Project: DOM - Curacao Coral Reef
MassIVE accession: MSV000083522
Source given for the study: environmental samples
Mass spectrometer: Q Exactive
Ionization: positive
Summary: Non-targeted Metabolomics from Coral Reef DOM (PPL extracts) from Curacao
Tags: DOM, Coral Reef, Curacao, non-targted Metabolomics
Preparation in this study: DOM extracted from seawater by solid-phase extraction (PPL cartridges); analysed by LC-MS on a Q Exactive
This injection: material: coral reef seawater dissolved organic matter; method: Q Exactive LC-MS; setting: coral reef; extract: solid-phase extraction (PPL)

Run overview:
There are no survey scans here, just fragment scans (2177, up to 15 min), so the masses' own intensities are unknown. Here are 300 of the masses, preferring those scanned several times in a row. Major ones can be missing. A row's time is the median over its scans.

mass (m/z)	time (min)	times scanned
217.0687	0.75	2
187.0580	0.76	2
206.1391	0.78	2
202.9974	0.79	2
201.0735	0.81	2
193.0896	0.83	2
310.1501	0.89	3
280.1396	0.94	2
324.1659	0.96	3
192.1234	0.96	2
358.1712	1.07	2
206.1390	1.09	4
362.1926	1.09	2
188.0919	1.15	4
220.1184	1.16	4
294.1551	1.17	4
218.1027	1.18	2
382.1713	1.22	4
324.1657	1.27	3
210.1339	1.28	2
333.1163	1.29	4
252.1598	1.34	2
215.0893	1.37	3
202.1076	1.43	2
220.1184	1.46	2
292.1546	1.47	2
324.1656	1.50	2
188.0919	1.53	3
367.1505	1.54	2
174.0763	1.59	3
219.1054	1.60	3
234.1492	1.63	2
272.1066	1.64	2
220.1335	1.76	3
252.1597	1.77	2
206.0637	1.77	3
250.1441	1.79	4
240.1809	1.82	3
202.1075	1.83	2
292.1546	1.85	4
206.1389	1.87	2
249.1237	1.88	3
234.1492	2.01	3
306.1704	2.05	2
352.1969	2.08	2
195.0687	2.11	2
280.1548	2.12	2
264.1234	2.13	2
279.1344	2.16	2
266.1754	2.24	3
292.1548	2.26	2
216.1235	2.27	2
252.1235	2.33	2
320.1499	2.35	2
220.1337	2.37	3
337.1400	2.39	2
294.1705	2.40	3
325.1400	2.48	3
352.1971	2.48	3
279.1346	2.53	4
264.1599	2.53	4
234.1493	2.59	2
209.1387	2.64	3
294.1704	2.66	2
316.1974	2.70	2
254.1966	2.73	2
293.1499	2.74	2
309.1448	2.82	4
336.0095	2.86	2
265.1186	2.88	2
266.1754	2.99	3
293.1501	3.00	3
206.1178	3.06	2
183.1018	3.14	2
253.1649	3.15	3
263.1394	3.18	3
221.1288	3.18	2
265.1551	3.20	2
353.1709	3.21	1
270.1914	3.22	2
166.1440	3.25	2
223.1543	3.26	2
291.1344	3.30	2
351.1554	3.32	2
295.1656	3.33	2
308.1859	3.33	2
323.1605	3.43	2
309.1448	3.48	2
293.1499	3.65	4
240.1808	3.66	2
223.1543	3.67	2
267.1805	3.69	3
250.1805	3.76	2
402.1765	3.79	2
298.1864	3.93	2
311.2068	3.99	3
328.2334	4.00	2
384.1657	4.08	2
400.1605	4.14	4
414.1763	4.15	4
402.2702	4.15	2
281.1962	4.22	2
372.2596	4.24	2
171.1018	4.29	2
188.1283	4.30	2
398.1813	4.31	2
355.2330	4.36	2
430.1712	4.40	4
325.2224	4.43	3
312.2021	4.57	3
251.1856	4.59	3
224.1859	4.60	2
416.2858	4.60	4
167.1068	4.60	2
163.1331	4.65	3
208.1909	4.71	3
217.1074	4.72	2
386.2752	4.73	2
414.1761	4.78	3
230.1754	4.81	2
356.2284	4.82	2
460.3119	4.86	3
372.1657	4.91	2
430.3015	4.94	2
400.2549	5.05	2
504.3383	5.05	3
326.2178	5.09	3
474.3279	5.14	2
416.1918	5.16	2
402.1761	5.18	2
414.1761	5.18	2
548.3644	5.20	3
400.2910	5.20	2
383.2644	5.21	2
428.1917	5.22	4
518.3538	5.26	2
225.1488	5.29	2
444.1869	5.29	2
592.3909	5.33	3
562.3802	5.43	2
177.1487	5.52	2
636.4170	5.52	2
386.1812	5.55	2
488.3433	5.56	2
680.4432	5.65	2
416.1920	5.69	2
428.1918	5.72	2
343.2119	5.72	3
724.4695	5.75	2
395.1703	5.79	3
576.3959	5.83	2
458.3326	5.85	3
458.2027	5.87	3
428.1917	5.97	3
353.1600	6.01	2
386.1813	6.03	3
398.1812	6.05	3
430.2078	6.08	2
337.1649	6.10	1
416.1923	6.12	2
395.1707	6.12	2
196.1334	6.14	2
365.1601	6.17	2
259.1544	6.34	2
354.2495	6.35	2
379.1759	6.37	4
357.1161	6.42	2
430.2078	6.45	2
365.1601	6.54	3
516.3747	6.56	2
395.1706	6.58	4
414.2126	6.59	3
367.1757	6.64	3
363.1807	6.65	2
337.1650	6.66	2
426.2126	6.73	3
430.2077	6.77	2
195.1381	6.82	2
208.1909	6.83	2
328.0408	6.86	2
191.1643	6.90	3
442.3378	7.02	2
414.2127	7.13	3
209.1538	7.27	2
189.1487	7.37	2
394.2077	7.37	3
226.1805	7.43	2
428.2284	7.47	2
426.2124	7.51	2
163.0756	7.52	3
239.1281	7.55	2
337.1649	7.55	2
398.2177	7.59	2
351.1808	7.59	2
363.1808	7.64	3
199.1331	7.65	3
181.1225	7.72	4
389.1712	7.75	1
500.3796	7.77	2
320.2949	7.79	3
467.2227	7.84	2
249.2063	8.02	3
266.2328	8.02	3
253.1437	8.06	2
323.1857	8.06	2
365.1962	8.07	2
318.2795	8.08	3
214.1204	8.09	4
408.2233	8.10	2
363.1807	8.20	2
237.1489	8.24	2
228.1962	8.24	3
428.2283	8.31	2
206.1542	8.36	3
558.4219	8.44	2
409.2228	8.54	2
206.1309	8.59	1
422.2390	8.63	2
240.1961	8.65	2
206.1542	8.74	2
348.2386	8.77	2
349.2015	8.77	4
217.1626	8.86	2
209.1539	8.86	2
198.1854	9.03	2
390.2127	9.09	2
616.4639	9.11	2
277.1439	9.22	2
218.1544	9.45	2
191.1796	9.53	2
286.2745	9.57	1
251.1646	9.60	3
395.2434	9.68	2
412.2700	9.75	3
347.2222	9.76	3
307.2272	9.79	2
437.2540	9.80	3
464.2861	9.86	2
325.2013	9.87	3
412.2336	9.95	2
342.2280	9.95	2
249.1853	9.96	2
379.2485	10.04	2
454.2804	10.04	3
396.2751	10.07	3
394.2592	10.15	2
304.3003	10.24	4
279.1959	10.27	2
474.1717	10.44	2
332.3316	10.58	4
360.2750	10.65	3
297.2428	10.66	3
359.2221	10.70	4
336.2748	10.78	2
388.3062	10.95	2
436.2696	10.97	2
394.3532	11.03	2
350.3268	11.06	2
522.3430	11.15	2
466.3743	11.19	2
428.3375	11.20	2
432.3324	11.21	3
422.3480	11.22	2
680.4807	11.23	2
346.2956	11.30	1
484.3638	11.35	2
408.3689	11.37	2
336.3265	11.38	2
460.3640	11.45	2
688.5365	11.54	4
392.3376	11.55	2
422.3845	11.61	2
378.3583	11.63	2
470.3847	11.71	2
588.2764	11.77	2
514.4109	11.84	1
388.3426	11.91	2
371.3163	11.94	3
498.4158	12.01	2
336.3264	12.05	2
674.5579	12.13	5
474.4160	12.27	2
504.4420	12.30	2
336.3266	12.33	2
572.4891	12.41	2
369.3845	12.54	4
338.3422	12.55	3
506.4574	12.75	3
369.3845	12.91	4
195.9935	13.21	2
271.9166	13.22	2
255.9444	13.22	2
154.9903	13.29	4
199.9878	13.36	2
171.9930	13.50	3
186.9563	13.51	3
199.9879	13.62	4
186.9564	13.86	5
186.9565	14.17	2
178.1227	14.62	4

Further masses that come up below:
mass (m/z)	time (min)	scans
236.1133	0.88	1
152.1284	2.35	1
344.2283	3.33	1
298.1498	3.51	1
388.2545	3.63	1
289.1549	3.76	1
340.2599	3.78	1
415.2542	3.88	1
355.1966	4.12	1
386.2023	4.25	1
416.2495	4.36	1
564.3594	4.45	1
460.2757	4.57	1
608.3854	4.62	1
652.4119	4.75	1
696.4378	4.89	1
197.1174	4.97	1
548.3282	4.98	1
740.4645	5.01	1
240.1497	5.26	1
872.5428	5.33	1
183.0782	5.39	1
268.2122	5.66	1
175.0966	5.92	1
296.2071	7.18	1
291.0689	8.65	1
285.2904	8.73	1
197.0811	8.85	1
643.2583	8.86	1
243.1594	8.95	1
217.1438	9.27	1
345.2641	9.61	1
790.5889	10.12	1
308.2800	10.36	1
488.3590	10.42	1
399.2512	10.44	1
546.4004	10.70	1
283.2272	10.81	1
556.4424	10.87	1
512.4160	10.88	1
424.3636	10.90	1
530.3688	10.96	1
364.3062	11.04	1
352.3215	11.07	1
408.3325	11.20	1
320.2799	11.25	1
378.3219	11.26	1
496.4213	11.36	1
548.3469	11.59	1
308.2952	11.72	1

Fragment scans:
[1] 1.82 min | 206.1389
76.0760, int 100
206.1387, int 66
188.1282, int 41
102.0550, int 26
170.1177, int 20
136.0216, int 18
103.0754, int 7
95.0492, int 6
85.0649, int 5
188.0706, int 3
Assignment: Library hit: Dexpanthenol; C9H19NO4; [M+H]+; CC(C)(CO)C(O)C(=O)NCCCO.
Peaks: 206.1387 C9H20NO4+ (precursor); 188.1282 C9H18NO3+ (loss of H2O); 170.1177 C9H16NO2+ (loss of 2 H2O); 103.0754 C5H11O2+ (*C(O)C(C)(C)CO); 102.0550 C4H8NO2+ (*C(=O)NCCCO); 95.0492 C6H7O+; 85.0649 C5H9O+ (loss of C4H11NO3); 76.0760 C3H10NO+ (loss of C6H10O3)

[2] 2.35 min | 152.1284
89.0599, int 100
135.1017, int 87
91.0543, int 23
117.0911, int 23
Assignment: [M+NH4]+ of C6H14O3, probably 2-(2-Ethoxyethoxy)ethanol, CCOCCOCCO.
Peaks: 135.1017 C6H15O3+ (loss of NH3); 117.0911 C6H13O2+ (loss of H2O + NH3); 89.0599 C4H9O2+
Chance of each structure for C6H14O3 [M+NH4]+: 2-(2-Ethoxyethoxy)ethanol, CCOCCOCCO (0.77); not listed (0.23)

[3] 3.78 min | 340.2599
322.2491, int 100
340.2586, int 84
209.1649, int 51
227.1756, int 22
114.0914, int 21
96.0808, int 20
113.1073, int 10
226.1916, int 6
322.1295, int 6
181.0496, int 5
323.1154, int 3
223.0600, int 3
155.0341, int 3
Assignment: [M+H]+ of C18H33N3O3; best candidate, uncertain: O=C1CCCCCNC(=O)CCCCCNC(=O)CCCCCN1. Likely class: Lactams.
Peaks: 340.2586 C18H34N3O3+ (precursor); 322.2491 C18H32N3O2+ (loss of H2O); 227.1756 C12H23N2O2+ (loss of C6H11NO); 226.1916 C12H24N3O+ (loss of C6H10O2); 209.1649 C12H21N2O+ (loss of C6H13NO2); 114.0914 C6H12NO+; 113.1073 C6H13N2+; 96.0808 C6H10N+
Chance of each structure: O=C1CCCCCNC(=O)CCCCCNC(=O)CCCCCN1 as [M+H]+ (0.68); 6-[6-(6-aminohexanoylamino)hexanoylamino]hexanoic acid, NCCCCCC(=O)NCCCCCC(=O)NCCCCCC(=O)O as [M+H-H2O]+ (0.03); not listed (0.29)

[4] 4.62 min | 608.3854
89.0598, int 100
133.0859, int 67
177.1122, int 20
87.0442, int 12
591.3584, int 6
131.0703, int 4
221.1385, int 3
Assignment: Formula C26H54O14, ion [M+NH4]+. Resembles HO-PEG13-OH (C(COCCOCCOCCOCCOCCOCCOCCOCCO)OCCOCCOCCOCCO) but not peak for peak; possibly an isomer.
Peaks: 221.1385 C10H21O5+; 177.1122 C8H17O4+; 133.0859 C6H13O3+; 89.0598 C4H9O2+; 87.0442 C4H7O2+

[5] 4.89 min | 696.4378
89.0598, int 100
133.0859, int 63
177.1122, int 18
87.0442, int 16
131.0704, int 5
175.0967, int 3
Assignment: [M+NH4]+ of C30H62O16, probably HO-PEG15-OH, OCCOCCOCCOCCOCCOCCOCCOCCOCCOCCOCCOCCOCCOCCOCCO. Likely class: Organooxygen compounds.
Peaks: 177.1122 C8H17O4+ (*CCOCCOCCOCCO); 133.0859 C6H13O3+ (*CCOCCOCCO); 131.0704 C6H11O3+; 89.0598 C4H9O2+ (*CCOCCO); 87.0442 C4H7O2+
Chance of each structure for C30H62O16 [M+NH4]+: HO-PEG15-OH, OCCOCCOCCOCCOCCOCCOCCOCCOCCOCCOCCOCCOCCOCCOCCO (0.89); not listed (0.11)

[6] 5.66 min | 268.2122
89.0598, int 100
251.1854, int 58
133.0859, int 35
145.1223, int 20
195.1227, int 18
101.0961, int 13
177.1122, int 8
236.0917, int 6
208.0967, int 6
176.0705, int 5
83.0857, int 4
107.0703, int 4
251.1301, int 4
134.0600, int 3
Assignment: [M+NH4]+ of C12H26O5: Tetraethyleneglycol monobutyl ether, CCCCOCCOCCOCCOCCO.
Peaks: 251.1854 C12H27O5+ (loss of NH3); 195.1227 C8H19O5+ (*OCCOCCOCCOCCO); 145.1223 C8H17O2+ (*CCOCCOCCCC); 133.0859 C6H13O3+ (*CCOCCOCCO); 101.0961 C6H13O+ (*CCOCCCC); 89.0598 C4H9O2+ (*CCOCCO)
Chance of each structure for C12H26O5 [M+NH4]+: Tetraethyleneglycol monobutyl ether, CCCCOCCOCCOCCOCCO (0.91); not listed (0.09)

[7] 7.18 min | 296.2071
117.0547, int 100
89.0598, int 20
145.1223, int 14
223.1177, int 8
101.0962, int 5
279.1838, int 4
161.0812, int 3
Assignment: [M+NH4]+ of C13H26O6; best candidate, uncertain: methyl 2-[2-[2-(2-butoxyethoxy)ethoxy]ethoxy]acetate, CCCCOCCOCCOCCOCC(=O)OC.
Peaks: 223.1177 C9H19O6+ (loss of C4H11N); 145.1223 C8H17O2+ (loss of C5H13NO4); 117.0547 C5H9O3+; 101.0962 C6H13O+ (loss of C7H17NO5); 89.0598 C4H9O2+
Chance of each structure for C13H26O6 [M+NH4]+: methyl 2-[2-[2-(2-butoxyethoxy)ethoxy]ethoxy]acetate, CCCCOCCOCCOCCOCC(=O)OC (0.66); not listed (0.34)

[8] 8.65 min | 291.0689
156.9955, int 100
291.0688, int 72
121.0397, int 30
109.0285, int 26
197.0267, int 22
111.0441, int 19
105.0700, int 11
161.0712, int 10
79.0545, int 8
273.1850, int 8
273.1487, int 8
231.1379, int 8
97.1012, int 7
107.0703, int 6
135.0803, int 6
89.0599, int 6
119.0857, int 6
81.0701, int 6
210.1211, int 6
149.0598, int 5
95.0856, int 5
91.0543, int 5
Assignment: Tentatively 4-((4-(Allyloxy)phenyl)sulfonyl)phenol, C=CCOc1ccc(S(=O)(=O)c2ccc(O)cc2)cc1 or a related isomer (C15H14O4S, [M+H]+).
Peaks: 291.0688 C15H15O4S+ (precursor); 197.0267 C9H9O3S+ (loss of C6H6O); 156.9955 C6H5O3S+ (loss of C9H10O); 149.0598 C9H9O2+ (loss of C6H6O2S); 135.0803 C9H11O+ (loss of C6H4O3S); 119.0857 C9H11+ (loss of C6H4O4S); 111.0441 C6H7O2+ (loss of C9H8O2S); 109.0285 C6H5O2+ (loss of C9H10O2S); 105.0700 C8H9+ (loss of C7H6O4S); 95.0856 C7H11+ (loss of C8H4O4S); 91.0543 C7H7+; 81.0701 C6H9+; 79.0545 C6H7+
Chance of each structure for C15H14O4S [M+H]+: 4-((4-(Allyloxy)phenyl)sulfonyl)phenol, C=CCOc1ccc(S(=O)(=O)c2ccc(O)cc2)cc1 (0.18); 4-(4-hydroxyphenyl)sulfonyl-2-prop-2-enylphenol, C=CCc1cc(S(=O)(=O)c2ccc(O)cc2)ccc1O (0.10); not listed (0.72)

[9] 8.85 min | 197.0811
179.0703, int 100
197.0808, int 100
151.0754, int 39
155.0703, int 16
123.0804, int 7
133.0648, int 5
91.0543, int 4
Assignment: Xanthoxylin, C10H12O4, [M+H]+, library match (level 2). SMILES COc1cc(O)c(C(C)=O)c(OC)c1 Regioisomers cannot be ruled out by MS2.
Peaks: 197.0808 C10H13O4+ (precursor); 179.0703 C10H11O3+ (loss of H2O); 155.0703 C8H11O3+ (loss of C2H2O); 151.0754 C9H11O2+ (loss of CH2O2); 133.0648 C9H9O+ (loss of CH2O2 + H2O); 123.0804 C8H11O+ (loss of C2H2O3); 91.0543 C7H7+ (loss of C3H6O4)

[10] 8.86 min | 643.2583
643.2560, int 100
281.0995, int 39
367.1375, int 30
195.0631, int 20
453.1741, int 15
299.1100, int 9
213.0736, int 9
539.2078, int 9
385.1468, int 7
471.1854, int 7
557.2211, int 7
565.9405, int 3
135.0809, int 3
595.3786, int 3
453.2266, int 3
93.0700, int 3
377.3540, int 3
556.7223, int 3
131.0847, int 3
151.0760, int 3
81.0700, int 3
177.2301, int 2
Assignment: [M+Na]+ of C28H44O15, probably CC(O)CC(=O)OC(C)CC(=O)OC(C)CC(=O)OC(C)CC(=O)OC(C)CC(=O)OC(C)CC(=O)OC(C)CC(=O)O.
Peaks: 643.2560 C28H44NaO15+ (precursor); 557.2211 C24H38NaO13+ (loss of C4H6O2); 471.1854 C22H31O11+ (loss of C6H13NaO4); 453.2266 C27H33O6+; 453.1741 C20H30NaO10+ (loss of C8H14O5); 385.1468 C16H26NaO9+; 367.1375 C16H24NaO8+; 299.1100 C12H20NaO7+; 281.0995 C12H18NaO6+; 213.0736 C8H14NaO5+; 195.0631 C8H12NaO4+; 151.0760 C9H11O2+; 135.0809 C9H11O+; 131.0847 C10H11+; 93.0700 C7H9+; 81.0700 C6H9+
Chance of each structure for C28H44O15 [M+Na]+: CC(O)CC(=O)OC(C)CC(=O)OC(C)CC(=O)OC(C)CC(=O)OC(C)CC(=O)OC(C)CC(=O)OC(C)CC(=O)O (0.78); not listed (0.22)

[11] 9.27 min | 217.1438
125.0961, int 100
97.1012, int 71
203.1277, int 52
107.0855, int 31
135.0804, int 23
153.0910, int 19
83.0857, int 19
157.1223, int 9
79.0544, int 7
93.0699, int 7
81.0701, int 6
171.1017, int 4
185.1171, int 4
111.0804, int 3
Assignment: [M+H]+ of C11H20O4, probably Dimethyl azelate, COC(=O)CCCCCCCC(=O)OC.
Peaks: 203.1277 C10H19O4+ (loss of CH2); 157.1223 C9H17O2+ (*CCCCCCCC(=O)OC); 153.0910 C9H13O2+; 135.0804 C9H11O+; 125.0961 C8H13O+ (loss of C3H8O3); 107.0855 C8H11+; 97.1012 C7H13+ (loss of C4H8O4); 93.0699 C7H9+; 83.0857 C6H11+ (loss of C5H10O4); 81.0701 C6H9+ (loss of C5H12O4); 79.0544 C6H7+
Chance of each structure for C11H20O4 [M+H]+: Dimethyl azelate, COC(=O)CCCCCCCC(=O)OC (0.71); 10-Methoxy-10-oxodecanoic acid, COC(=O)CCCCCCCCC(=O)O (0.04); not listed (0.25)

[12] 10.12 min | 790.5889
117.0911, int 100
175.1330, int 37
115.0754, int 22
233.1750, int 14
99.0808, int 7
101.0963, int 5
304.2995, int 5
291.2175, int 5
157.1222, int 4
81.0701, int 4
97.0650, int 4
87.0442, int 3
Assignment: [M+NH4]+ of C39H80O14, probably CC(O)COC(C)COC(C)COC(C)COC(C)COC(C)COC(C)COC(C)COC(C)COC(C)COC(C)COC(C)COC(C)CO.
Peaks: 304.2995 C21H38N+; 291.2175 C15H31O5+; 233.1750 C12H25O4+; 175.1330 C9H19O3+; 117.0911 C6H13O2+; 115.0754 C6H11O2+; 101.0963 C6H13O+; 99.0808 C6H11O+
Chance of each structure for C39H80O14 [M+NH4]+: CC(O)COC(C)COC(C)COC(C)COC(C)COC(C)COC(C)COC(C)COC(C)COC(C)COC(C)COC(C)COC(C)CO (0.76); not listed (0.24)

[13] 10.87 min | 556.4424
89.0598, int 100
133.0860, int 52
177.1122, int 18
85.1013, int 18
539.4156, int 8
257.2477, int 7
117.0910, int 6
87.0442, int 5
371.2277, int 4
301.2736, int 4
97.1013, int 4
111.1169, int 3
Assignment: Tentatively Octaethylene glycol monododecyl ether, CCCCCCCCCCCCOCCOCCOCCOCCOCCOCCOCCOCCO or a related isomer (C28H58O9, [M+NH4]+). Likely class: Organooxygen compounds.
Peaks: 539.4156 C28H59O9+ (loss of NH3); 371.2277 C16H35O9+ (loss of C12H27N); 301.2736 C18H37O3+; 257.2477 C16H33O2+; 177.1122 C8H17O4+; 133.0860 C6H13O3+; 117.0910 C6H13O2+; 89.0598 C4H9O2+; 87.0442 C4H7O2+; 85.1013 C6H13+

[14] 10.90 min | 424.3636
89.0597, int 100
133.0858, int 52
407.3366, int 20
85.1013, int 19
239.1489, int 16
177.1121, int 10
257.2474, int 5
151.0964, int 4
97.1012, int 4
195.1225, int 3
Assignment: Likely Laureth-5, CCCCCCCCCCCCOCCOCCOCCOCCOCCO or a close isomer (C22H46O6, [M+NH4]+).
Peaks: 407.3366 C22H47O6+ (loss of NH3); 239.1489 C10H23O6+ (loss of C12H27N); 151.0964 C6H15O4+; 85.1013 C6H13+

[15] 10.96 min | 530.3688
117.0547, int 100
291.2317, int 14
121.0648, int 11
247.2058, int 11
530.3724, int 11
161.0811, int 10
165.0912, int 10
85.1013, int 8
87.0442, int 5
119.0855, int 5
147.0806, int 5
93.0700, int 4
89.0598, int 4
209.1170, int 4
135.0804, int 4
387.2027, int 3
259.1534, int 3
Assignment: Tentatively CCCCCCCCCc1ccc(OCCOCCOCCOCCOCCOCC(=O)OC)cc1 or a related isomer (C28H48O8, [M+NH4]+).
Peaks: 530.3724 C28H52NO8+ (precursor); 291.2317 C19H31O2+; 247.2058 C17H27O+; 165.0912 C10H13O2+; 161.0811 C7H13O4+; 147.0806 C10H11O+; 121.0648 C8H9O+; 119.0855 C9H11+; 117.0547 C5H9O3+; 93.0700 C7H9+; 87.0442 C4H7O2+; 85.1013 C6H13+
Chance of each structure for C28H48O8 [M+NH4]+: CCCCCCCCCc1ccc(OCCOCCOCCOCCOCCOCC(=O)OC)cc1 (0.27); CCCCCCC(C)(C)c1ccc(OCCOCCOCCOCCOCCOCC(=O)OC)cc1 (in silico) (0.09); not listed (0.64)

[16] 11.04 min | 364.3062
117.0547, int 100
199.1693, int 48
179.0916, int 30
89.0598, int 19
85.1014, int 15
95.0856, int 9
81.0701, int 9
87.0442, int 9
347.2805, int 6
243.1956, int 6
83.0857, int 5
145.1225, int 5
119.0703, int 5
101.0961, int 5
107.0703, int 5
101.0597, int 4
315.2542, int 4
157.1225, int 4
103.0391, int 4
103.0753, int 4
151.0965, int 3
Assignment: Tentatively methyl 2-[2-(2-dodecoxyethoxy)ethoxy]acetate, CCCCCCCCCCCCOCCOCCOCC(=O)OC or a related isomer (C19H38O5, [M+NH4]+).
Peaks: 199.1693 C12H23O2+; 179.0916 C7H15O5+ (loss of C12H27N); 157.1225 C9H17O2+; 145.1225 C8H17O2+; 119.0703 C5H11O3+; 117.0547 C5H9O3+; 107.0703 C4H11O3+; 101.0961 C6H13O+; 101.0597 C5H9O2+; 95.0856 C7H11+; 87.0442 C4H7O2+; 85.1014 C6H13+; 83.0857 C6H11+; 81.0701 C6H9+

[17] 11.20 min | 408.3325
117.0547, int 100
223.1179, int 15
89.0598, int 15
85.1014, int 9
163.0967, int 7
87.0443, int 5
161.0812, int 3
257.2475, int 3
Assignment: Likely methyl 2-[2-[2-(2-dodecoxyethoxy)ethoxy]ethoxy]acetate, CCCCCCCCCCCCOCCOCCOCCOCC(=O)OC or a close isomer (C21H42O6, [M+NH4]+). Likely class: Carboxylic acids and derivatives.
Peaks: 223.1179 C9H19O6+ (loss of C12H27N); 163.0967 C7H15O4+; 117.0547 C5H9O3+; 87.0443 C4H7O2+; 85.1014 C6H13+

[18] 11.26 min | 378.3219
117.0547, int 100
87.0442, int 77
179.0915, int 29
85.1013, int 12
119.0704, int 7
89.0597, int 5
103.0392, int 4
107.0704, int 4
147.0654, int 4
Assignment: Tentatively methyl 2-[2-(2-tridecoxyethoxy)ethoxy]acetate, CCCCCCCCCCCCCOCCOCCOCC(=O)OC or a related isomer (C20H40O5, [M+NH4]+).
Peaks: 179.0915 C7H15O5+ (loss of C13H29N); 119.0704 C5H11O3+; 117.0547 C5H9O3+; 87.0442 C4H7O2+; 85.1013 C6H13+

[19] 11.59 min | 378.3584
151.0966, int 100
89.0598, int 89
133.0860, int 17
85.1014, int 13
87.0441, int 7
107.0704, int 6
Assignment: Tentatively 2-[2-(2-pentadecoxyethoxy)ethoxy]ethanol, CCCCCCCCCCCCCCCOCCOCCOCCO or a related isomer (C21H44O4, [M+NH4]+). Likely class: Organooxygen compounds.
Peaks: 151.0966 C6H15O4+; 107.0704 C4H11O3+; 87.0441 C4H7O2+; 85.1014 C6H13+

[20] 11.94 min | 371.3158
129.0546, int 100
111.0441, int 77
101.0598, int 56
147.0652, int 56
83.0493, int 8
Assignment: [M+H]+ of Di(2-ethylhexyl) adipate (C22H42O4); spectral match. C(=O)(CCCCC(=O)OCC(CC)CCCC)OCC(CC)CCCC.
Peaks: 147.0652 C6H11O4+; 129.0546 C6H9O3+; 111.0441 C6H7O2+; 101.0598 C5H9O2+; 83.0493 C5H7O+

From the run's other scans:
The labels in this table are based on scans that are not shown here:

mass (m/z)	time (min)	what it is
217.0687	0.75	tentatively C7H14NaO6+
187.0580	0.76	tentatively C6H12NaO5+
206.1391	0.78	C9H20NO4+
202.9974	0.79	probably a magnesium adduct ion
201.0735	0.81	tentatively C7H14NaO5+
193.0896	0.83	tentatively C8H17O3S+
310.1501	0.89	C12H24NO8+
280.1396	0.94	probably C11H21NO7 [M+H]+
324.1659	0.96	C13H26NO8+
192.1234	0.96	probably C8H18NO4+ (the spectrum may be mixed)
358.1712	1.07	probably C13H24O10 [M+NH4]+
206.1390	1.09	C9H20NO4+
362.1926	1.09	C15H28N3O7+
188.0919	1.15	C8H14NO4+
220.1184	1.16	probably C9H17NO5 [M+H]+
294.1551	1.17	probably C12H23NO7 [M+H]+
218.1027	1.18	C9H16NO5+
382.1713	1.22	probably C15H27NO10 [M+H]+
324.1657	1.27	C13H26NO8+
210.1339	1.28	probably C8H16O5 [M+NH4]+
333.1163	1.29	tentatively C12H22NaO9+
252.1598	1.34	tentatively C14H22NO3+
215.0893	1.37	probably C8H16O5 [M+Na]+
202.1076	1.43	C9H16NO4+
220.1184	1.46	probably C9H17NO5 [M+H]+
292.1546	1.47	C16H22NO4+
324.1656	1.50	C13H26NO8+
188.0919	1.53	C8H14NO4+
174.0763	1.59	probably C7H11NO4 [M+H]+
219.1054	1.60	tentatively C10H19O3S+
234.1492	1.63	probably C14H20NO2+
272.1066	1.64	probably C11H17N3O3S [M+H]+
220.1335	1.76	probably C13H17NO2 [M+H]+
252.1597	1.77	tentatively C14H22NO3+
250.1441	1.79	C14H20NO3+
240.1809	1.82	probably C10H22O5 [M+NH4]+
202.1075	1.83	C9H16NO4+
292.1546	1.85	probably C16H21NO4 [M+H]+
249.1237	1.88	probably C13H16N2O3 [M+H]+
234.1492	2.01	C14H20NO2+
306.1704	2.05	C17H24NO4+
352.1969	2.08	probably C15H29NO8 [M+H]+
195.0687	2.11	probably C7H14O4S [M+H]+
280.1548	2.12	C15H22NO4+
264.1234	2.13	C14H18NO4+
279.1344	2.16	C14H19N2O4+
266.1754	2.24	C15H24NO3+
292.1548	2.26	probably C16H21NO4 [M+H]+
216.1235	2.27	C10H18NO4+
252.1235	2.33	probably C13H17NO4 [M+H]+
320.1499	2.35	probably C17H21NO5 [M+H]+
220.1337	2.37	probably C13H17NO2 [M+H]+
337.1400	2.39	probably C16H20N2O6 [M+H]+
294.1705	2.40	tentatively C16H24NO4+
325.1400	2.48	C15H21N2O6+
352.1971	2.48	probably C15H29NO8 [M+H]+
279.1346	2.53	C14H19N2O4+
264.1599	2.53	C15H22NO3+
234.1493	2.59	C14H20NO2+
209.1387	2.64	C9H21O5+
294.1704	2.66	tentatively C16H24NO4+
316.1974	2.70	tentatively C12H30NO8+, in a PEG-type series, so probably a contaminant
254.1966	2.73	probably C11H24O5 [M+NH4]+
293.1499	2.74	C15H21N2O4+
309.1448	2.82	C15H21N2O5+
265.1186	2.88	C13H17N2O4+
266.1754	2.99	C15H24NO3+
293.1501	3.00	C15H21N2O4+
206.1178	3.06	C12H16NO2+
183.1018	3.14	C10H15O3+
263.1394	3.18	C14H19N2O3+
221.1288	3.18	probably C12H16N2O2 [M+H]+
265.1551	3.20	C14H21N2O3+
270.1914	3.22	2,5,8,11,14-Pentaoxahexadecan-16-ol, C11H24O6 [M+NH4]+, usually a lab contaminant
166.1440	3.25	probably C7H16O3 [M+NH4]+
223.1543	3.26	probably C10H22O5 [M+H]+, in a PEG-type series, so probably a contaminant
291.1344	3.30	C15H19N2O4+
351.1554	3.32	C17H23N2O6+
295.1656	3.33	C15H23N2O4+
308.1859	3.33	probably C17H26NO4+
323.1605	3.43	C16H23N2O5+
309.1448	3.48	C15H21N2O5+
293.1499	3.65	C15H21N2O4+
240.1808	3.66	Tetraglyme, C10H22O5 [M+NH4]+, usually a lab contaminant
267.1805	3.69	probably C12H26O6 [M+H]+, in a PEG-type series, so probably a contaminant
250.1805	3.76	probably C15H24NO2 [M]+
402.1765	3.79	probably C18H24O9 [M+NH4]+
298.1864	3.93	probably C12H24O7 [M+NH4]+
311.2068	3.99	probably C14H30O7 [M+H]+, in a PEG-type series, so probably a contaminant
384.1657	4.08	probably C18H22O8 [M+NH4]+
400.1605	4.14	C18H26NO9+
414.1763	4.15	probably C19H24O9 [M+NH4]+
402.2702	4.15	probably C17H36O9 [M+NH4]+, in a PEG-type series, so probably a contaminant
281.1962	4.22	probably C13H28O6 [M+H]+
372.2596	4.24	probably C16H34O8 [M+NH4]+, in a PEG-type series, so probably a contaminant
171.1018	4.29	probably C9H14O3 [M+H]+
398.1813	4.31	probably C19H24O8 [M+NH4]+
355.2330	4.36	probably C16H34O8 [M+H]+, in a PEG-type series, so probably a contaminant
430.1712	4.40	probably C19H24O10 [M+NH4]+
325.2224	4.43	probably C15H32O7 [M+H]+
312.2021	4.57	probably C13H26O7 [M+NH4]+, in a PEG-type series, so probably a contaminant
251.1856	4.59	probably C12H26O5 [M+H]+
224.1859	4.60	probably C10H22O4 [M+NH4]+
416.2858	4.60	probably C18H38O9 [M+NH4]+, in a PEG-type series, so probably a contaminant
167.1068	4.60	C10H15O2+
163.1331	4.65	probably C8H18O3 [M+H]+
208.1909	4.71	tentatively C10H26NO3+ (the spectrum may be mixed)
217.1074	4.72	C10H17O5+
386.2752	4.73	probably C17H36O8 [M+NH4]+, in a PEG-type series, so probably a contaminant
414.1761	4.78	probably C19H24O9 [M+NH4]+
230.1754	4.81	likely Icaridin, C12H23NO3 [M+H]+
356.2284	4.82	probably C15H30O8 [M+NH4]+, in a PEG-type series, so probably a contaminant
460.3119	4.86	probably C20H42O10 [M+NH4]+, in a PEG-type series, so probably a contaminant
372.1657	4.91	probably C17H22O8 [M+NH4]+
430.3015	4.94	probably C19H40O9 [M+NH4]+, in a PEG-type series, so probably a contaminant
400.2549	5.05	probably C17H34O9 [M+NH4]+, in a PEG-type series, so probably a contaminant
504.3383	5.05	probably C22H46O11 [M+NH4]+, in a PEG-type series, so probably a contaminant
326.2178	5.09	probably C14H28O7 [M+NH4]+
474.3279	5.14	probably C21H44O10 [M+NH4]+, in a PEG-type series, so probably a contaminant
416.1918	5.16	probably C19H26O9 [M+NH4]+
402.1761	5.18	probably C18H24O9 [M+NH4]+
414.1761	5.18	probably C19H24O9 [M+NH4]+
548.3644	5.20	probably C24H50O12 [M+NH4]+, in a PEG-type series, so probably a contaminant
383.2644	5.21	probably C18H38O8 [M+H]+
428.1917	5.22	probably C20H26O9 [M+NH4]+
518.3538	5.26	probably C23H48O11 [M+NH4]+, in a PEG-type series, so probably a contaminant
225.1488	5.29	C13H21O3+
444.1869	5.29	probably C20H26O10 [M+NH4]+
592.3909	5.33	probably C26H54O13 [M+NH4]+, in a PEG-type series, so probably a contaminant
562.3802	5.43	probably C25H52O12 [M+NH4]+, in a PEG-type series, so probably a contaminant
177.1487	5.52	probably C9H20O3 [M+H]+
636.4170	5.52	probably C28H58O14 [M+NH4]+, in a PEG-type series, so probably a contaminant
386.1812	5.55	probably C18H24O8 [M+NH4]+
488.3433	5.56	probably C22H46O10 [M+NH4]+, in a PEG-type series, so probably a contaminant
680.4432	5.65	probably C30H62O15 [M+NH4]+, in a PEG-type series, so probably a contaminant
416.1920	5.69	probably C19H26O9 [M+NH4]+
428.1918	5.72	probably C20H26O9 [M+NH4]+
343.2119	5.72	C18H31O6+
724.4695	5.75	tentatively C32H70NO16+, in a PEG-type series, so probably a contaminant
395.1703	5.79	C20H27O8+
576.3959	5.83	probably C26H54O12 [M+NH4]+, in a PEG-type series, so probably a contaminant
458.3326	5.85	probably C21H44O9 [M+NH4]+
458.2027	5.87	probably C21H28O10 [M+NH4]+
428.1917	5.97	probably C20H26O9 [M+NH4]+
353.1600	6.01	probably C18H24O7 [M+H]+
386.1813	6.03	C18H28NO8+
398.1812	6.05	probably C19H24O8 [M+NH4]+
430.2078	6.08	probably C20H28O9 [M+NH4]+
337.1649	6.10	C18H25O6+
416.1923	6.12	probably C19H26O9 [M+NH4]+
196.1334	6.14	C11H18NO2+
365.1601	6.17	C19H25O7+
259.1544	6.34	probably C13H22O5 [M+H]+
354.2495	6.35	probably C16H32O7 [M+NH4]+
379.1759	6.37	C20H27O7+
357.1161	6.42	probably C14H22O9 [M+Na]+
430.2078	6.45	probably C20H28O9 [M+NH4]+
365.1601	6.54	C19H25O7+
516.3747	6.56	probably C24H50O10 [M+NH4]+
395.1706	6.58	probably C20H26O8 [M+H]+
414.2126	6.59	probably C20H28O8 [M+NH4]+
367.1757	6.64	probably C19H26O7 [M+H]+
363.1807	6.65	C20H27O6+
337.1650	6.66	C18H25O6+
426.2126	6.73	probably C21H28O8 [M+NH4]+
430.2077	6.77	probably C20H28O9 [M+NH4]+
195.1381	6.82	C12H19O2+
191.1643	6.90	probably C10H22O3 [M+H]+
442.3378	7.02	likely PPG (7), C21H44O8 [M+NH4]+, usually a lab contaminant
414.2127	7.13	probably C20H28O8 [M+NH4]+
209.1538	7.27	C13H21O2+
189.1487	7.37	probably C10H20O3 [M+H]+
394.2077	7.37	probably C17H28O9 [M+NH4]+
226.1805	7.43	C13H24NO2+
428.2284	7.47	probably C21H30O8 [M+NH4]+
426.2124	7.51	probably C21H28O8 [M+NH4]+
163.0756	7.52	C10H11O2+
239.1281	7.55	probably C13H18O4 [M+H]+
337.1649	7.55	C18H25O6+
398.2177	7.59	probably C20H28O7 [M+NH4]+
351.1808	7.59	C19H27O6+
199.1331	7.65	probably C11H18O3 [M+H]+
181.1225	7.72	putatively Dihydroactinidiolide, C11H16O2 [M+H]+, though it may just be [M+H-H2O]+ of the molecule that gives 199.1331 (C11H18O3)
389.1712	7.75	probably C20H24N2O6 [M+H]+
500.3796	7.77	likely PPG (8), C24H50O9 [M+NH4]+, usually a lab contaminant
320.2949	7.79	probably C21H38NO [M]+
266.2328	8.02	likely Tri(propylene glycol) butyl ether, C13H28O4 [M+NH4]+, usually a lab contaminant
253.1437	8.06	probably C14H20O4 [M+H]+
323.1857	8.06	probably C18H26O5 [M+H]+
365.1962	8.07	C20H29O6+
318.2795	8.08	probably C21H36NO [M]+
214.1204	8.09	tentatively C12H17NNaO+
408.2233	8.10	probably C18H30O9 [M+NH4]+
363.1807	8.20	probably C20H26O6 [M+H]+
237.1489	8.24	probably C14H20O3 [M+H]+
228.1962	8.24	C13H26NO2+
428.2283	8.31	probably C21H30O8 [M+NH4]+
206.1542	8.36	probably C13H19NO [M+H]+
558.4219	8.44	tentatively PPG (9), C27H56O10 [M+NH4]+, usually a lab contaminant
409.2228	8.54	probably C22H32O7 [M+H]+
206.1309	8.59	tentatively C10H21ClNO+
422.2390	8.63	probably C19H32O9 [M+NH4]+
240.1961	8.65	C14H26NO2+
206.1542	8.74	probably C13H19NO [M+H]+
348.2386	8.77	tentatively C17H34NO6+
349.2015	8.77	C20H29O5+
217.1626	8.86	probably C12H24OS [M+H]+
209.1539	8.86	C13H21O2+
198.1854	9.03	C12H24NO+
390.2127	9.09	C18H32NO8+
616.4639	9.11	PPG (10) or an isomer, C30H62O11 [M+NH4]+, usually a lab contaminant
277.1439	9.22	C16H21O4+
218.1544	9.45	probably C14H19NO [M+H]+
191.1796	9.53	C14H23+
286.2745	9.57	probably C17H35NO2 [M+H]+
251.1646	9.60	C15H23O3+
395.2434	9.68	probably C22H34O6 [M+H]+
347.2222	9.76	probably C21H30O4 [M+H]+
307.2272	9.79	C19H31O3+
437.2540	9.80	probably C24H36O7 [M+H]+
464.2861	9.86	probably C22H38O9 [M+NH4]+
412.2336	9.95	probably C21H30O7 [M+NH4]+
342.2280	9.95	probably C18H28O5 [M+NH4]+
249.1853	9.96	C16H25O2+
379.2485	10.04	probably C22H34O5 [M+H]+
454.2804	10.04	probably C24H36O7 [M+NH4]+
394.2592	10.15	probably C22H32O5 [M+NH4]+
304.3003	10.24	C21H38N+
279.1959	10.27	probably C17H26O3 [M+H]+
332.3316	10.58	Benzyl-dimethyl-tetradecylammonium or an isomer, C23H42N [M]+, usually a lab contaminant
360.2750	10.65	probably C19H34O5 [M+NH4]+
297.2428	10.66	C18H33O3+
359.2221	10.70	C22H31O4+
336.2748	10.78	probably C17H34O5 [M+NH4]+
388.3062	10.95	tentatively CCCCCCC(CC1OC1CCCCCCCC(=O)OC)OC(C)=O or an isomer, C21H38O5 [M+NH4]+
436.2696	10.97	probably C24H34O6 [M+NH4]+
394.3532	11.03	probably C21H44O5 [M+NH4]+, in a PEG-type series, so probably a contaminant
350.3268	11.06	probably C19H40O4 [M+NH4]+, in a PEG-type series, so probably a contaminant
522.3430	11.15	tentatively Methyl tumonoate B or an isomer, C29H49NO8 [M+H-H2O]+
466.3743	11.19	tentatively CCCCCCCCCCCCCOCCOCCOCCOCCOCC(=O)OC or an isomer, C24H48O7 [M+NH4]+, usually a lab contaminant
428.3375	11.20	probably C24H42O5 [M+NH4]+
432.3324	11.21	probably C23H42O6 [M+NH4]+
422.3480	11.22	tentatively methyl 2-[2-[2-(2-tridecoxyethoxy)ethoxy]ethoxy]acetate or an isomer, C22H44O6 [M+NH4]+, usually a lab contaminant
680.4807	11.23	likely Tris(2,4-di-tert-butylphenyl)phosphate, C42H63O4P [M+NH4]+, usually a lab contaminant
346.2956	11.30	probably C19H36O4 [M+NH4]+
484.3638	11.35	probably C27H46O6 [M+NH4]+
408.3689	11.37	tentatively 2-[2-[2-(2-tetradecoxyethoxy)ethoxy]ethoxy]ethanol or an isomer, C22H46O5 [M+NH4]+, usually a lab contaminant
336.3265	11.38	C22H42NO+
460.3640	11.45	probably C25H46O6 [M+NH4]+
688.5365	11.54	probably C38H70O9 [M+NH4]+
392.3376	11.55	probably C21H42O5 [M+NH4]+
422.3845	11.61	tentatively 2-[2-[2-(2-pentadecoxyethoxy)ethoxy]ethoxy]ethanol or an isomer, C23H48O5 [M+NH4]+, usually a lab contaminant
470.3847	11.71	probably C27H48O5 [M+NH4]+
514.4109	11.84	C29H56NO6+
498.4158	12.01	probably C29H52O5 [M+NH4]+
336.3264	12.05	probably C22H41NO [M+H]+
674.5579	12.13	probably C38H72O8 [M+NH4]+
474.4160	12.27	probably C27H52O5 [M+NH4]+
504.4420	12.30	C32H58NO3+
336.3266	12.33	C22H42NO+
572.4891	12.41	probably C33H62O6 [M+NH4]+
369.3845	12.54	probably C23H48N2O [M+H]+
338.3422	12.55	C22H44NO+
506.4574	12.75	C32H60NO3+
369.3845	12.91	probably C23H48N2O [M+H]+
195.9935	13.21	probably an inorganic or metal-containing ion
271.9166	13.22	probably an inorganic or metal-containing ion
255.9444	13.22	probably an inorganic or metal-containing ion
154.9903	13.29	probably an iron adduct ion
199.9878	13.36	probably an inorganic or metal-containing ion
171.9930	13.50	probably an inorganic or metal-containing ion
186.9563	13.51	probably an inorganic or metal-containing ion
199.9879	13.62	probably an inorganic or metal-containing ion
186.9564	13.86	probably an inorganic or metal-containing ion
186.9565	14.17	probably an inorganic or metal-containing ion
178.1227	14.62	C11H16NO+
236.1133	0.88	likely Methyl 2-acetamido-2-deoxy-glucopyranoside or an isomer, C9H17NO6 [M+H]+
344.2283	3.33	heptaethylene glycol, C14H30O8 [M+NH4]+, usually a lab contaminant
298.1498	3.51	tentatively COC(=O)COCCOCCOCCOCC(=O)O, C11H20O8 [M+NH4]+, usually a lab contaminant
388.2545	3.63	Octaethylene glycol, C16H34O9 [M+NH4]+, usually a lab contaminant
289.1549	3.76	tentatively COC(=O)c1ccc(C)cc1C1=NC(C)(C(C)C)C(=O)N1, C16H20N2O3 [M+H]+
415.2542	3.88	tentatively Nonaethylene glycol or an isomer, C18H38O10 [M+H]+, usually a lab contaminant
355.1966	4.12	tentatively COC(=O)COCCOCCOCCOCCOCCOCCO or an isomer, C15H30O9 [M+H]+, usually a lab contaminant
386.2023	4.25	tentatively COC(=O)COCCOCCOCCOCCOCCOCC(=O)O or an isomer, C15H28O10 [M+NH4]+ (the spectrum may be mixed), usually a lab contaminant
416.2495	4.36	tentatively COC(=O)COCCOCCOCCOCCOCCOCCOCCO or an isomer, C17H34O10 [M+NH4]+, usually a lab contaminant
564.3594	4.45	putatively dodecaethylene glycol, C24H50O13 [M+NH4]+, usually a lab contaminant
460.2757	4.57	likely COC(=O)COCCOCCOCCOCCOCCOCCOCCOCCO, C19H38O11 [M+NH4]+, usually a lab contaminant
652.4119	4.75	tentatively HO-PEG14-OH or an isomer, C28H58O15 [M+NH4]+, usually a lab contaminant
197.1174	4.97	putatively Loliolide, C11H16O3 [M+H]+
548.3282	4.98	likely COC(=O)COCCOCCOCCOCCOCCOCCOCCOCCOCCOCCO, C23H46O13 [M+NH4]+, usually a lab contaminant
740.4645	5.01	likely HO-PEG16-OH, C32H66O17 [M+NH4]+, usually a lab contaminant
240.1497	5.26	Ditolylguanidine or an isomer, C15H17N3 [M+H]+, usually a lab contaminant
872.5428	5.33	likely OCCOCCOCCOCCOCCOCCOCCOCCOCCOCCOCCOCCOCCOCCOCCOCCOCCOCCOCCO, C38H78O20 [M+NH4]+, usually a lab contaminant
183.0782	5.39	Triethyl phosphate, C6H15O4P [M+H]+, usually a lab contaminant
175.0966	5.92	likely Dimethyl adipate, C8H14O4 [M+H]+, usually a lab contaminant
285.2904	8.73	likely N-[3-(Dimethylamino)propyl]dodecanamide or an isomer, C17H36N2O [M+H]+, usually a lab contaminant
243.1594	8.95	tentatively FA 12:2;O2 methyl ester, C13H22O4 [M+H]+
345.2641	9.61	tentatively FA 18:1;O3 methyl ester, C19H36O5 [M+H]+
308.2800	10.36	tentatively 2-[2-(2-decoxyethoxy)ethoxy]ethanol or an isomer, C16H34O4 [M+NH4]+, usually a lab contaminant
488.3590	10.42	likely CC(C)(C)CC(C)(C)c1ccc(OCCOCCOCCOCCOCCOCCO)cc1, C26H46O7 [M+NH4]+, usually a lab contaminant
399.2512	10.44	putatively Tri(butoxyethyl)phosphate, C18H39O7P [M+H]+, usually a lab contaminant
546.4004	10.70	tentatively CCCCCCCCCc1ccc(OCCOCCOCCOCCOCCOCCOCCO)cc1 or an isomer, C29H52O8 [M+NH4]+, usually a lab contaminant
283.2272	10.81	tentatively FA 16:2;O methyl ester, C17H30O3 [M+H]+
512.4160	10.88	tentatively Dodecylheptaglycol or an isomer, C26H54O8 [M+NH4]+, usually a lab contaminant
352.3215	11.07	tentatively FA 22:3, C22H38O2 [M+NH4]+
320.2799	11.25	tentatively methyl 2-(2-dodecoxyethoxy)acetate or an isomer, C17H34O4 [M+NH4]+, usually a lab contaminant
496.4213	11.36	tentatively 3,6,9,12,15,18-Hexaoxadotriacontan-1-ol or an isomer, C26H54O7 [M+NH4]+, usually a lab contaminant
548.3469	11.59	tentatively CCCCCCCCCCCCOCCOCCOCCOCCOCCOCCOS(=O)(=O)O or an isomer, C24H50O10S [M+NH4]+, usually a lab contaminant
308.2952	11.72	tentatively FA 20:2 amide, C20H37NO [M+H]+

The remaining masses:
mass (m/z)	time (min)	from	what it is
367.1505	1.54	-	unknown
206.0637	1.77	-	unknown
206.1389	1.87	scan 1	putatively Dexpanthenol, C9H19NO4 [M+H]+
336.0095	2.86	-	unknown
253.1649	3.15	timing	probably [M+H]+ of the molecule that gives 270.1914 (2,5,8,11,14-Pentaoxahexadecan-16-ol), usually a lab contaminant
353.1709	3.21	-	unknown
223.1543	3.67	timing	probably [M+H]+ of the molecule that gives 240.1808 (Tetraglyme), usually a lab contaminant
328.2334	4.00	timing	probably [M+NH4]+ of the molecule that gives 311.2068 (C14H30O7), in a PEG-type series, so probably a contaminant
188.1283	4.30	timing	probably [M+NH4]+ of the molecule that gives 171.1018 (C9H14O3)
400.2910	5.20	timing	probably [M+NH4]+ of the molecule that gives 383.2644 (C18H38O8)
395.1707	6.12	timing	probably [M+H-H2O]+ of the molecule that gives 430.2078 (C20H28O9)
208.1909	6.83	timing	probably [M+NH4]+ of the molecule that gives 191.1643 (C10H22O3)
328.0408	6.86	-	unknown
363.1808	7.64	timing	probably [M+H-H2O]+ of the molecule that gives 398.2177 (C20H28O7)
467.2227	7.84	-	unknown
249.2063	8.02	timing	probably [M+H]+ of the molecule that gives 266.2328 (likely Tri(propylene glycol) butyl ether), usually a lab contaminant
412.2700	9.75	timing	probably [M+NH4]+ of the molecule that gives 395.2434 (C22H34O6)
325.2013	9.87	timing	probably [M+H]+ of the molecule that gives 342.2280 (C18H28O5)
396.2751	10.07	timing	probably [M+NH4]+ of the molecule that gives 379.2485 (C22H34O5)
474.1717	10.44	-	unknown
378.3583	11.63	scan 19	tentatively 2-[2-(2-pentadecoxyethoxy)ethoxy]ethanol or an isomer, C21H44O4 [M+NH4]+, usually a lab contaminant
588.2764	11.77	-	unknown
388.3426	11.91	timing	probably [M+NH4]+ of the molecule that gives 371.3163 (putatively Di(2-ethylhexyl) adipate), usually a lab contaminant
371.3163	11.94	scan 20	putatively Di(2-ethylhexyl) adipate, C22H42O4 [M+H]+, usually a lab contaminant
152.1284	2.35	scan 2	likely 2-(2-Ethoxyethoxy)ethanol, C6H14O3 [M+NH4]+, usually a lab contaminant
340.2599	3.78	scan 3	tentatively O=C1CCCCCNC(=O)CCCCCNC(=O)CCCCCN1, C18H33N3O3 [M+H]+, usually a lab contaminant
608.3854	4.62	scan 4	tentatively HO-PEG13-OH or an isomer, C26H54O14 [M+NH4]+, usually a lab contaminant
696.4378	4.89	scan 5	likely HO-PEG15-OH, C30H62O16 [M+NH4]+, usually a lab contaminant
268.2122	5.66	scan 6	Tetraethyleneglycol monobutyl ether, C12H26O5 [M+NH4]+, usually a lab contaminant
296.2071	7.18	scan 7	tentatively methyl 2-[2-[2-(2-butoxyethoxy)ethoxy]ethoxy]acetate, C13H26O6 [M+NH4]+, usually a lab contaminant
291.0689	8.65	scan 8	tentatively 4-((4-(Allyloxy)phenyl)sulfonyl)phenol or an isomer, C15H14O4S [M+H]+, usually a lab contaminant
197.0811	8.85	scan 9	putatively Xanthoxylin, C10H12O4 [M+H]+
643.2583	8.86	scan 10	likely CC(O)CC(=O)OC(C)CC(=O)OC(C)CC(=O)OC(C)CC(=O)OC(C)CC(=O)OC(C)CC(=O)OC(C)CC(=O)O, C28H44O15 [M+Na]+, usually a lab contaminant
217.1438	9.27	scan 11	likely Dimethyl azelate, C11H20O4 [M+H]+
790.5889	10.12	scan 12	likely CC(O)COC(C)COC(C)COC(C)COC(C)COC(C)COC(C)COC(C)COC(C)COC(C)COC(C)COC(C)COC(C)CO, C39H80O14 [M+NH4]+, usually a lab contaminant
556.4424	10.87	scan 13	tentatively Octaethylene glycol monododecyl ether or an isomer, C28H58O9 [M+NH4]+, usually a lab contaminant
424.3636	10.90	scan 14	likely Laureth-5 or an isomer, C22H46O6 [M+NH4]+, usually a lab contaminant
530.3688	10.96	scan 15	tentatively CCCCCCCCCc1ccc(OCCOCCOCCOCCOCCOCC(=O)OC)cc1 or an isomer, C28H48O8 [M+NH4]+, usually a lab contaminant
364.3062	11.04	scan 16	tentatively methyl 2-[2-(2-dodecoxyethoxy)ethoxy]acetate or an isomer, C19H38O5 [M+NH4]+, usually a lab contaminant
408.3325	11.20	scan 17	likely methyl 2-[2-[2-(2-dodecoxyethoxy)ethoxy]ethoxy]acetate or an isomer, C21H42O6 [M+NH4]+, usually a lab contaminant
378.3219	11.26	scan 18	tentatively methyl 2-[2-(2-tridecoxyethoxy)ethoxy]acetate or an isomer, C20H40O5 [M+NH4]+, usually a lab contaminant

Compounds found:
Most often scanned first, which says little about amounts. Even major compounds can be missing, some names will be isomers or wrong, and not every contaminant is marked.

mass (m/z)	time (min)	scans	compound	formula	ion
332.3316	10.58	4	Benzyl-dimethyl-tetradecylammonium or an isomer, usually a lab contaminant	C23H42N	[M]+
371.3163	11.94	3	putatively Di(2-ethylhexyl) adipate, usually a lab contaminant	C22H42O4	[M+H]+
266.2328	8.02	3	likely Tri(propylene glycol) butyl ether, usually a lab contaminant	C13H28O4	[M+NH4]+
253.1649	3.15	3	2,5,8,11,14-Pentaoxahexadecan-16-ol, usually a lab contaminant	C11H24O6	probably [M+H]+
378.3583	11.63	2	tentatively 2-[2-(2-pentadecoxyethoxy)ethoxy]ethanol or an isomer, usually a lab contaminant	C21H44O4	[M+NH4]+
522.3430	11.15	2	tentatively Methyl tumonoate B or an isomer	C29H49NO8	[M+H-H2O]+
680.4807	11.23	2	likely Tris(2,4-di-tert-butylphenyl)phosphate, usually a lab contaminant	C42H63O4P	[M+NH4]+
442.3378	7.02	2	likely PPG (7), usually a lab contaminant	C21H44O8	[M+NH4]+
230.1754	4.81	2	likely Icaridin	C12H23NO3	[M+H]+
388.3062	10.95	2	tentatively CCCCCCC(CC1OC1CCCCCCCC(=O)OC)OC(C)=O or an isomer	C21H38O5	[M+NH4]+
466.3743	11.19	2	tentatively CCCCCCCCCCCCCOCCOCCOCCOCCOCC(=O)OC or an isomer, usually a lab contaminant	C24H48O7	[M+NH4]+
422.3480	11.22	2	tentatively methyl 2-[2-[2-(2-tridecoxyethoxy)ethoxy]ethoxy]acetate or an isomer, usually a lab contaminant	C22H44O6	[M+NH4]+
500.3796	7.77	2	likely PPG (8), usually a lab contaminant	C24H50O9	[M+NH4]+
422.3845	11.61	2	tentatively 2-[2-[2-(2-pentadecoxyethoxy)ethoxy]ethoxy]ethanol or an isomer, usually a lab contaminant	C23H48O5	[M+NH4]+
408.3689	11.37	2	tentatively 2-[2-[2-(2-tetradecoxyethoxy)ethoxy]ethoxy]ethanol or an isomer, usually a lab contaminant	C22H46O5	[M+NH4]+
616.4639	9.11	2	PPG (10) or an isomer, usually a lab contaminant	C30H62O11	[M+NH4]+
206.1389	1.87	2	putatively Dexpanthenol	C9H19NO4	[M+H]+
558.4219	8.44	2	tentatively PPG (9), usually a lab contaminant	C27H56O10	[M+NH4]+
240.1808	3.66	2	Tetraglyme, usually a lab contaminant	C10H22O5	[M+NH4]+
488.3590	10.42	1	likely CC(C)(C)CC(C)(C)c1ccc(OCCOCCOCCOCCOCCOCCO)cc1, usually a lab contaminant	C26H46O7	[M+NH4]+
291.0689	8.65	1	tentatively 4-((4-(Allyloxy)phenyl)sulfonyl)phenol or an isomer, usually a lab contaminant	C15H14O4S	[M+H]+
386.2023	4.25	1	tentatively COC(=O)COCCOCCOCCOCCOCCOCC(=O)O or an isomer (the spectrum may be mixed), usually a lab contaminant	C15H28O10	[M+NH4]+
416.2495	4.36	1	tentatively COC(=O)COCCOCCOCCOCCOCCOCCOCCO or an isomer, usually a lab contaminant	C17H34O10	[M+NH4]+
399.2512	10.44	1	putatively Tri(butoxyethyl)phosphate, usually a lab contaminant	C18H39O7P	[M+H]+
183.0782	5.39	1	Triethyl phosphate, usually a lab contaminant	C6H15O4P	[M+H]+
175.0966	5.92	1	likely Dimethyl adipate, usually a lab contaminant	C8H14O4	[M+H]+
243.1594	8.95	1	tentatively FA 12:2;O2 methyl ester	C13H22O4	[M+H]+
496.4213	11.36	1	tentatively 3,6,9,12,15,18-Hexaoxadotriacontan-1-ol or an isomer, usually a lab contaminant	C26H54O7	[M+NH4]+
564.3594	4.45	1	putatively dodecaethylene glycol, usually a lab contaminant	C24H50O13	[M+NH4]+
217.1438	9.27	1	likely Dimethyl azelate	C11H20O4	[M+H]+
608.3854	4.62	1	tentatively HO-PEG13-OH or an isomer, usually a lab contaminant	C26H54O14	[M+NH4]+
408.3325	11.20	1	likely methyl 2-[2-[2-(2-dodecoxyethoxy)ethoxy]ethoxy]acetate or an isomer, usually a lab contaminant	C21H42O6	[M+NH4]+
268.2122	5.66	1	Tetraethyleneglycol monobutyl ether, usually a lab contaminant	C12H26O5	[M+NH4]+
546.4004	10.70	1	tentatively CCCCCCCCCc1ccc(OCCOCCOCCOCCOCCOCCOCCO)cc1 or an isomer, usually a lab contaminant	C29H52O8	[M+NH4]+
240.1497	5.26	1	Ditolylguanidine or an isomer, usually a lab contaminant	C15H17N3	[M+H]+
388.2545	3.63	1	Octaethylene glycol, usually a lab contaminant	C16H34O9	[M+NH4]+
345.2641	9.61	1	tentatively FA 18:1;O3 methyl ester	C19H36O5	[M+H]+
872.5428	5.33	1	likely OCCOCCOCCOCCOCCOCCOCCOCCOCCOCCOCCOCCOCCOCCOCCOCCOCCOCCOCCO, usually a lab contaminant	C38H78O20	[M+NH4]+
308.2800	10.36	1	tentatively 2-[2-(2-decoxyethoxy)ethoxy]ethanol or an isomer, usually a lab contaminant	C16H34O4	[M+NH4]+
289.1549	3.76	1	tentatively COC(=O)c1ccc(C)cc1C1=NC(C)(C(C)C)C(=O)N1	C16H20N2O3	[M+H]+
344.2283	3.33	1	heptaethylene glycol, usually a lab contaminant	C14H30O8	[M+NH4]+
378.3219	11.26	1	tentatively methyl 2-[2-(2-tridecoxyethoxy)ethoxy]acetate or an isomer, usually a lab contaminant	C20H40O5	[M+NH4]+
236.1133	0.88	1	likely Methyl 2-acetamido-2-deoxy-glucopyranoside or an isomer	C9H17NO6	[M+H]+
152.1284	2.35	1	likely 2-(2-Ethoxyethoxy)ethanol, usually a lab contaminant	C6H14O3	[M+NH4]+
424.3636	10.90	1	likely Laureth-5 or an isomer, usually a lab contaminant	C22H46O6	[M+NH4]+
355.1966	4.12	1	tentatively COC(=O)COCCOCCOCCOCCOCCOCCO or an isomer, usually a lab contaminant	C15H30O9	[M+H]+
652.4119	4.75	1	tentatively HO-PEG14-OH or an isomer, usually a lab contaminant	C28H58O15	[M+NH4]+
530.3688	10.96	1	tentatively CCCCCCCCCc1ccc(OCCOCCOCCOCCOCCOCC(=O)OC)cc1 or an isomer, usually a lab contaminant	C28H48O8	[M+NH4]+
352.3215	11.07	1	tentatively FA 22:3	C22H38O2	[M+NH4]+
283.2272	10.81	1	tentatively FA 16:2;O methyl ester	C17H30O3	[M+H]+
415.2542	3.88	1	tentatively Nonaethylene glycol or an isomer, usually a lab contaminant	C18H38O10	[M+H]+
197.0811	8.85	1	putatively Xanthoxylin	C10H12O4	[M+H]+
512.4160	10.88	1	tentatively Dodecylheptaglycol or an isomer, usually a lab contaminant	C26H54O8	[M+NH4]+
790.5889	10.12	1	likely CC(O)COC(C)COC(C)COC(C)COC(C)COC(C)COC(C)COC(C)COC(C)COC(C)COC(C)COC(C)COC(C)CO, usually a lab contaminant	C39H80O14	[M+NH4]+
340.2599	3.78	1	tentatively O=C1CCCCCNC(=O)CCCCCNC(=O)CCCCCN1, usually a lab contaminant	C18H33N3O3	[M+H]+
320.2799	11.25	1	tentatively methyl 2-(2-dodecoxyethoxy)acetate or an isomer, usually a lab contaminant	C17H34O4	[M+NH4]+
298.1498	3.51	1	tentatively COC(=O)COCCOCCOCCOCC(=O)O, usually a lab contaminant	C11H20O8	[M+NH4]+
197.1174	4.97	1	putatively Loliolide	C11H16O3	[M+H]+
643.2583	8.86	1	likely CC(O)CC(=O)OC(C)CC(=O)OC(C)CC(=O)OC(C)CC(=O)OC(C)CC(=O)OC(C)CC(=O)OC(C)CC(=O)O, usually a lab contaminant	C28H44O15	[M+Na]+
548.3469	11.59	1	tentatively CCCCCCCCCCCCOCCOCCOCCOCCOCCOCCOS(=O)(=O)O or an isomer, usually a lab contaminant	C24H50O10S	[M+NH4]+
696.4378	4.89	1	likely HO-PEG15-OH, usually a lab contaminant	C30H62O16	[M+NH4]+
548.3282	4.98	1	likely COC(=O)COCCOCCOCCOCCOCCOCCOCCOCCOCCOCCO, usually a lab contaminant	C23H46O13	[M+NH4]+
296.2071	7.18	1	tentatively methyl 2-[2-[2-(2-butoxyethoxy)ethoxy]ethoxy]acetate, usually a lab contaminant	C13H26O6	[M+NH4]+
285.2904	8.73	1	likely N-[3-(Dimethylamino)propyl]dodecanamide or an isomer, usually a lab contaminant	C17H36N2O	[M+H]+
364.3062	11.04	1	tentatively methyl 2-[2-(2-dodecoxyethoxy)ethoxy]acetate or an isomer, usually a lab contaminant	C19H38O5	[M+NH4]+
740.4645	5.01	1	likely HO-PEG16-OH, usually a lab contaminant	C32H66O17	[M+NH4]+
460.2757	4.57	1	likely COC(=O)COCCOCCOCCOCCOCCOCCOCCOCCO, usually a lab contaminant	C19H38O11	[M+NH4]+
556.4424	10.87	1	tentatively Octaethylene glycol monododecyl ether or an isomer, usually a lab contaminant	C28H58O9	[M+NH4]+
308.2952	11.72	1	tentatively FA 20:2 amide	C20H37NO	[M+H]+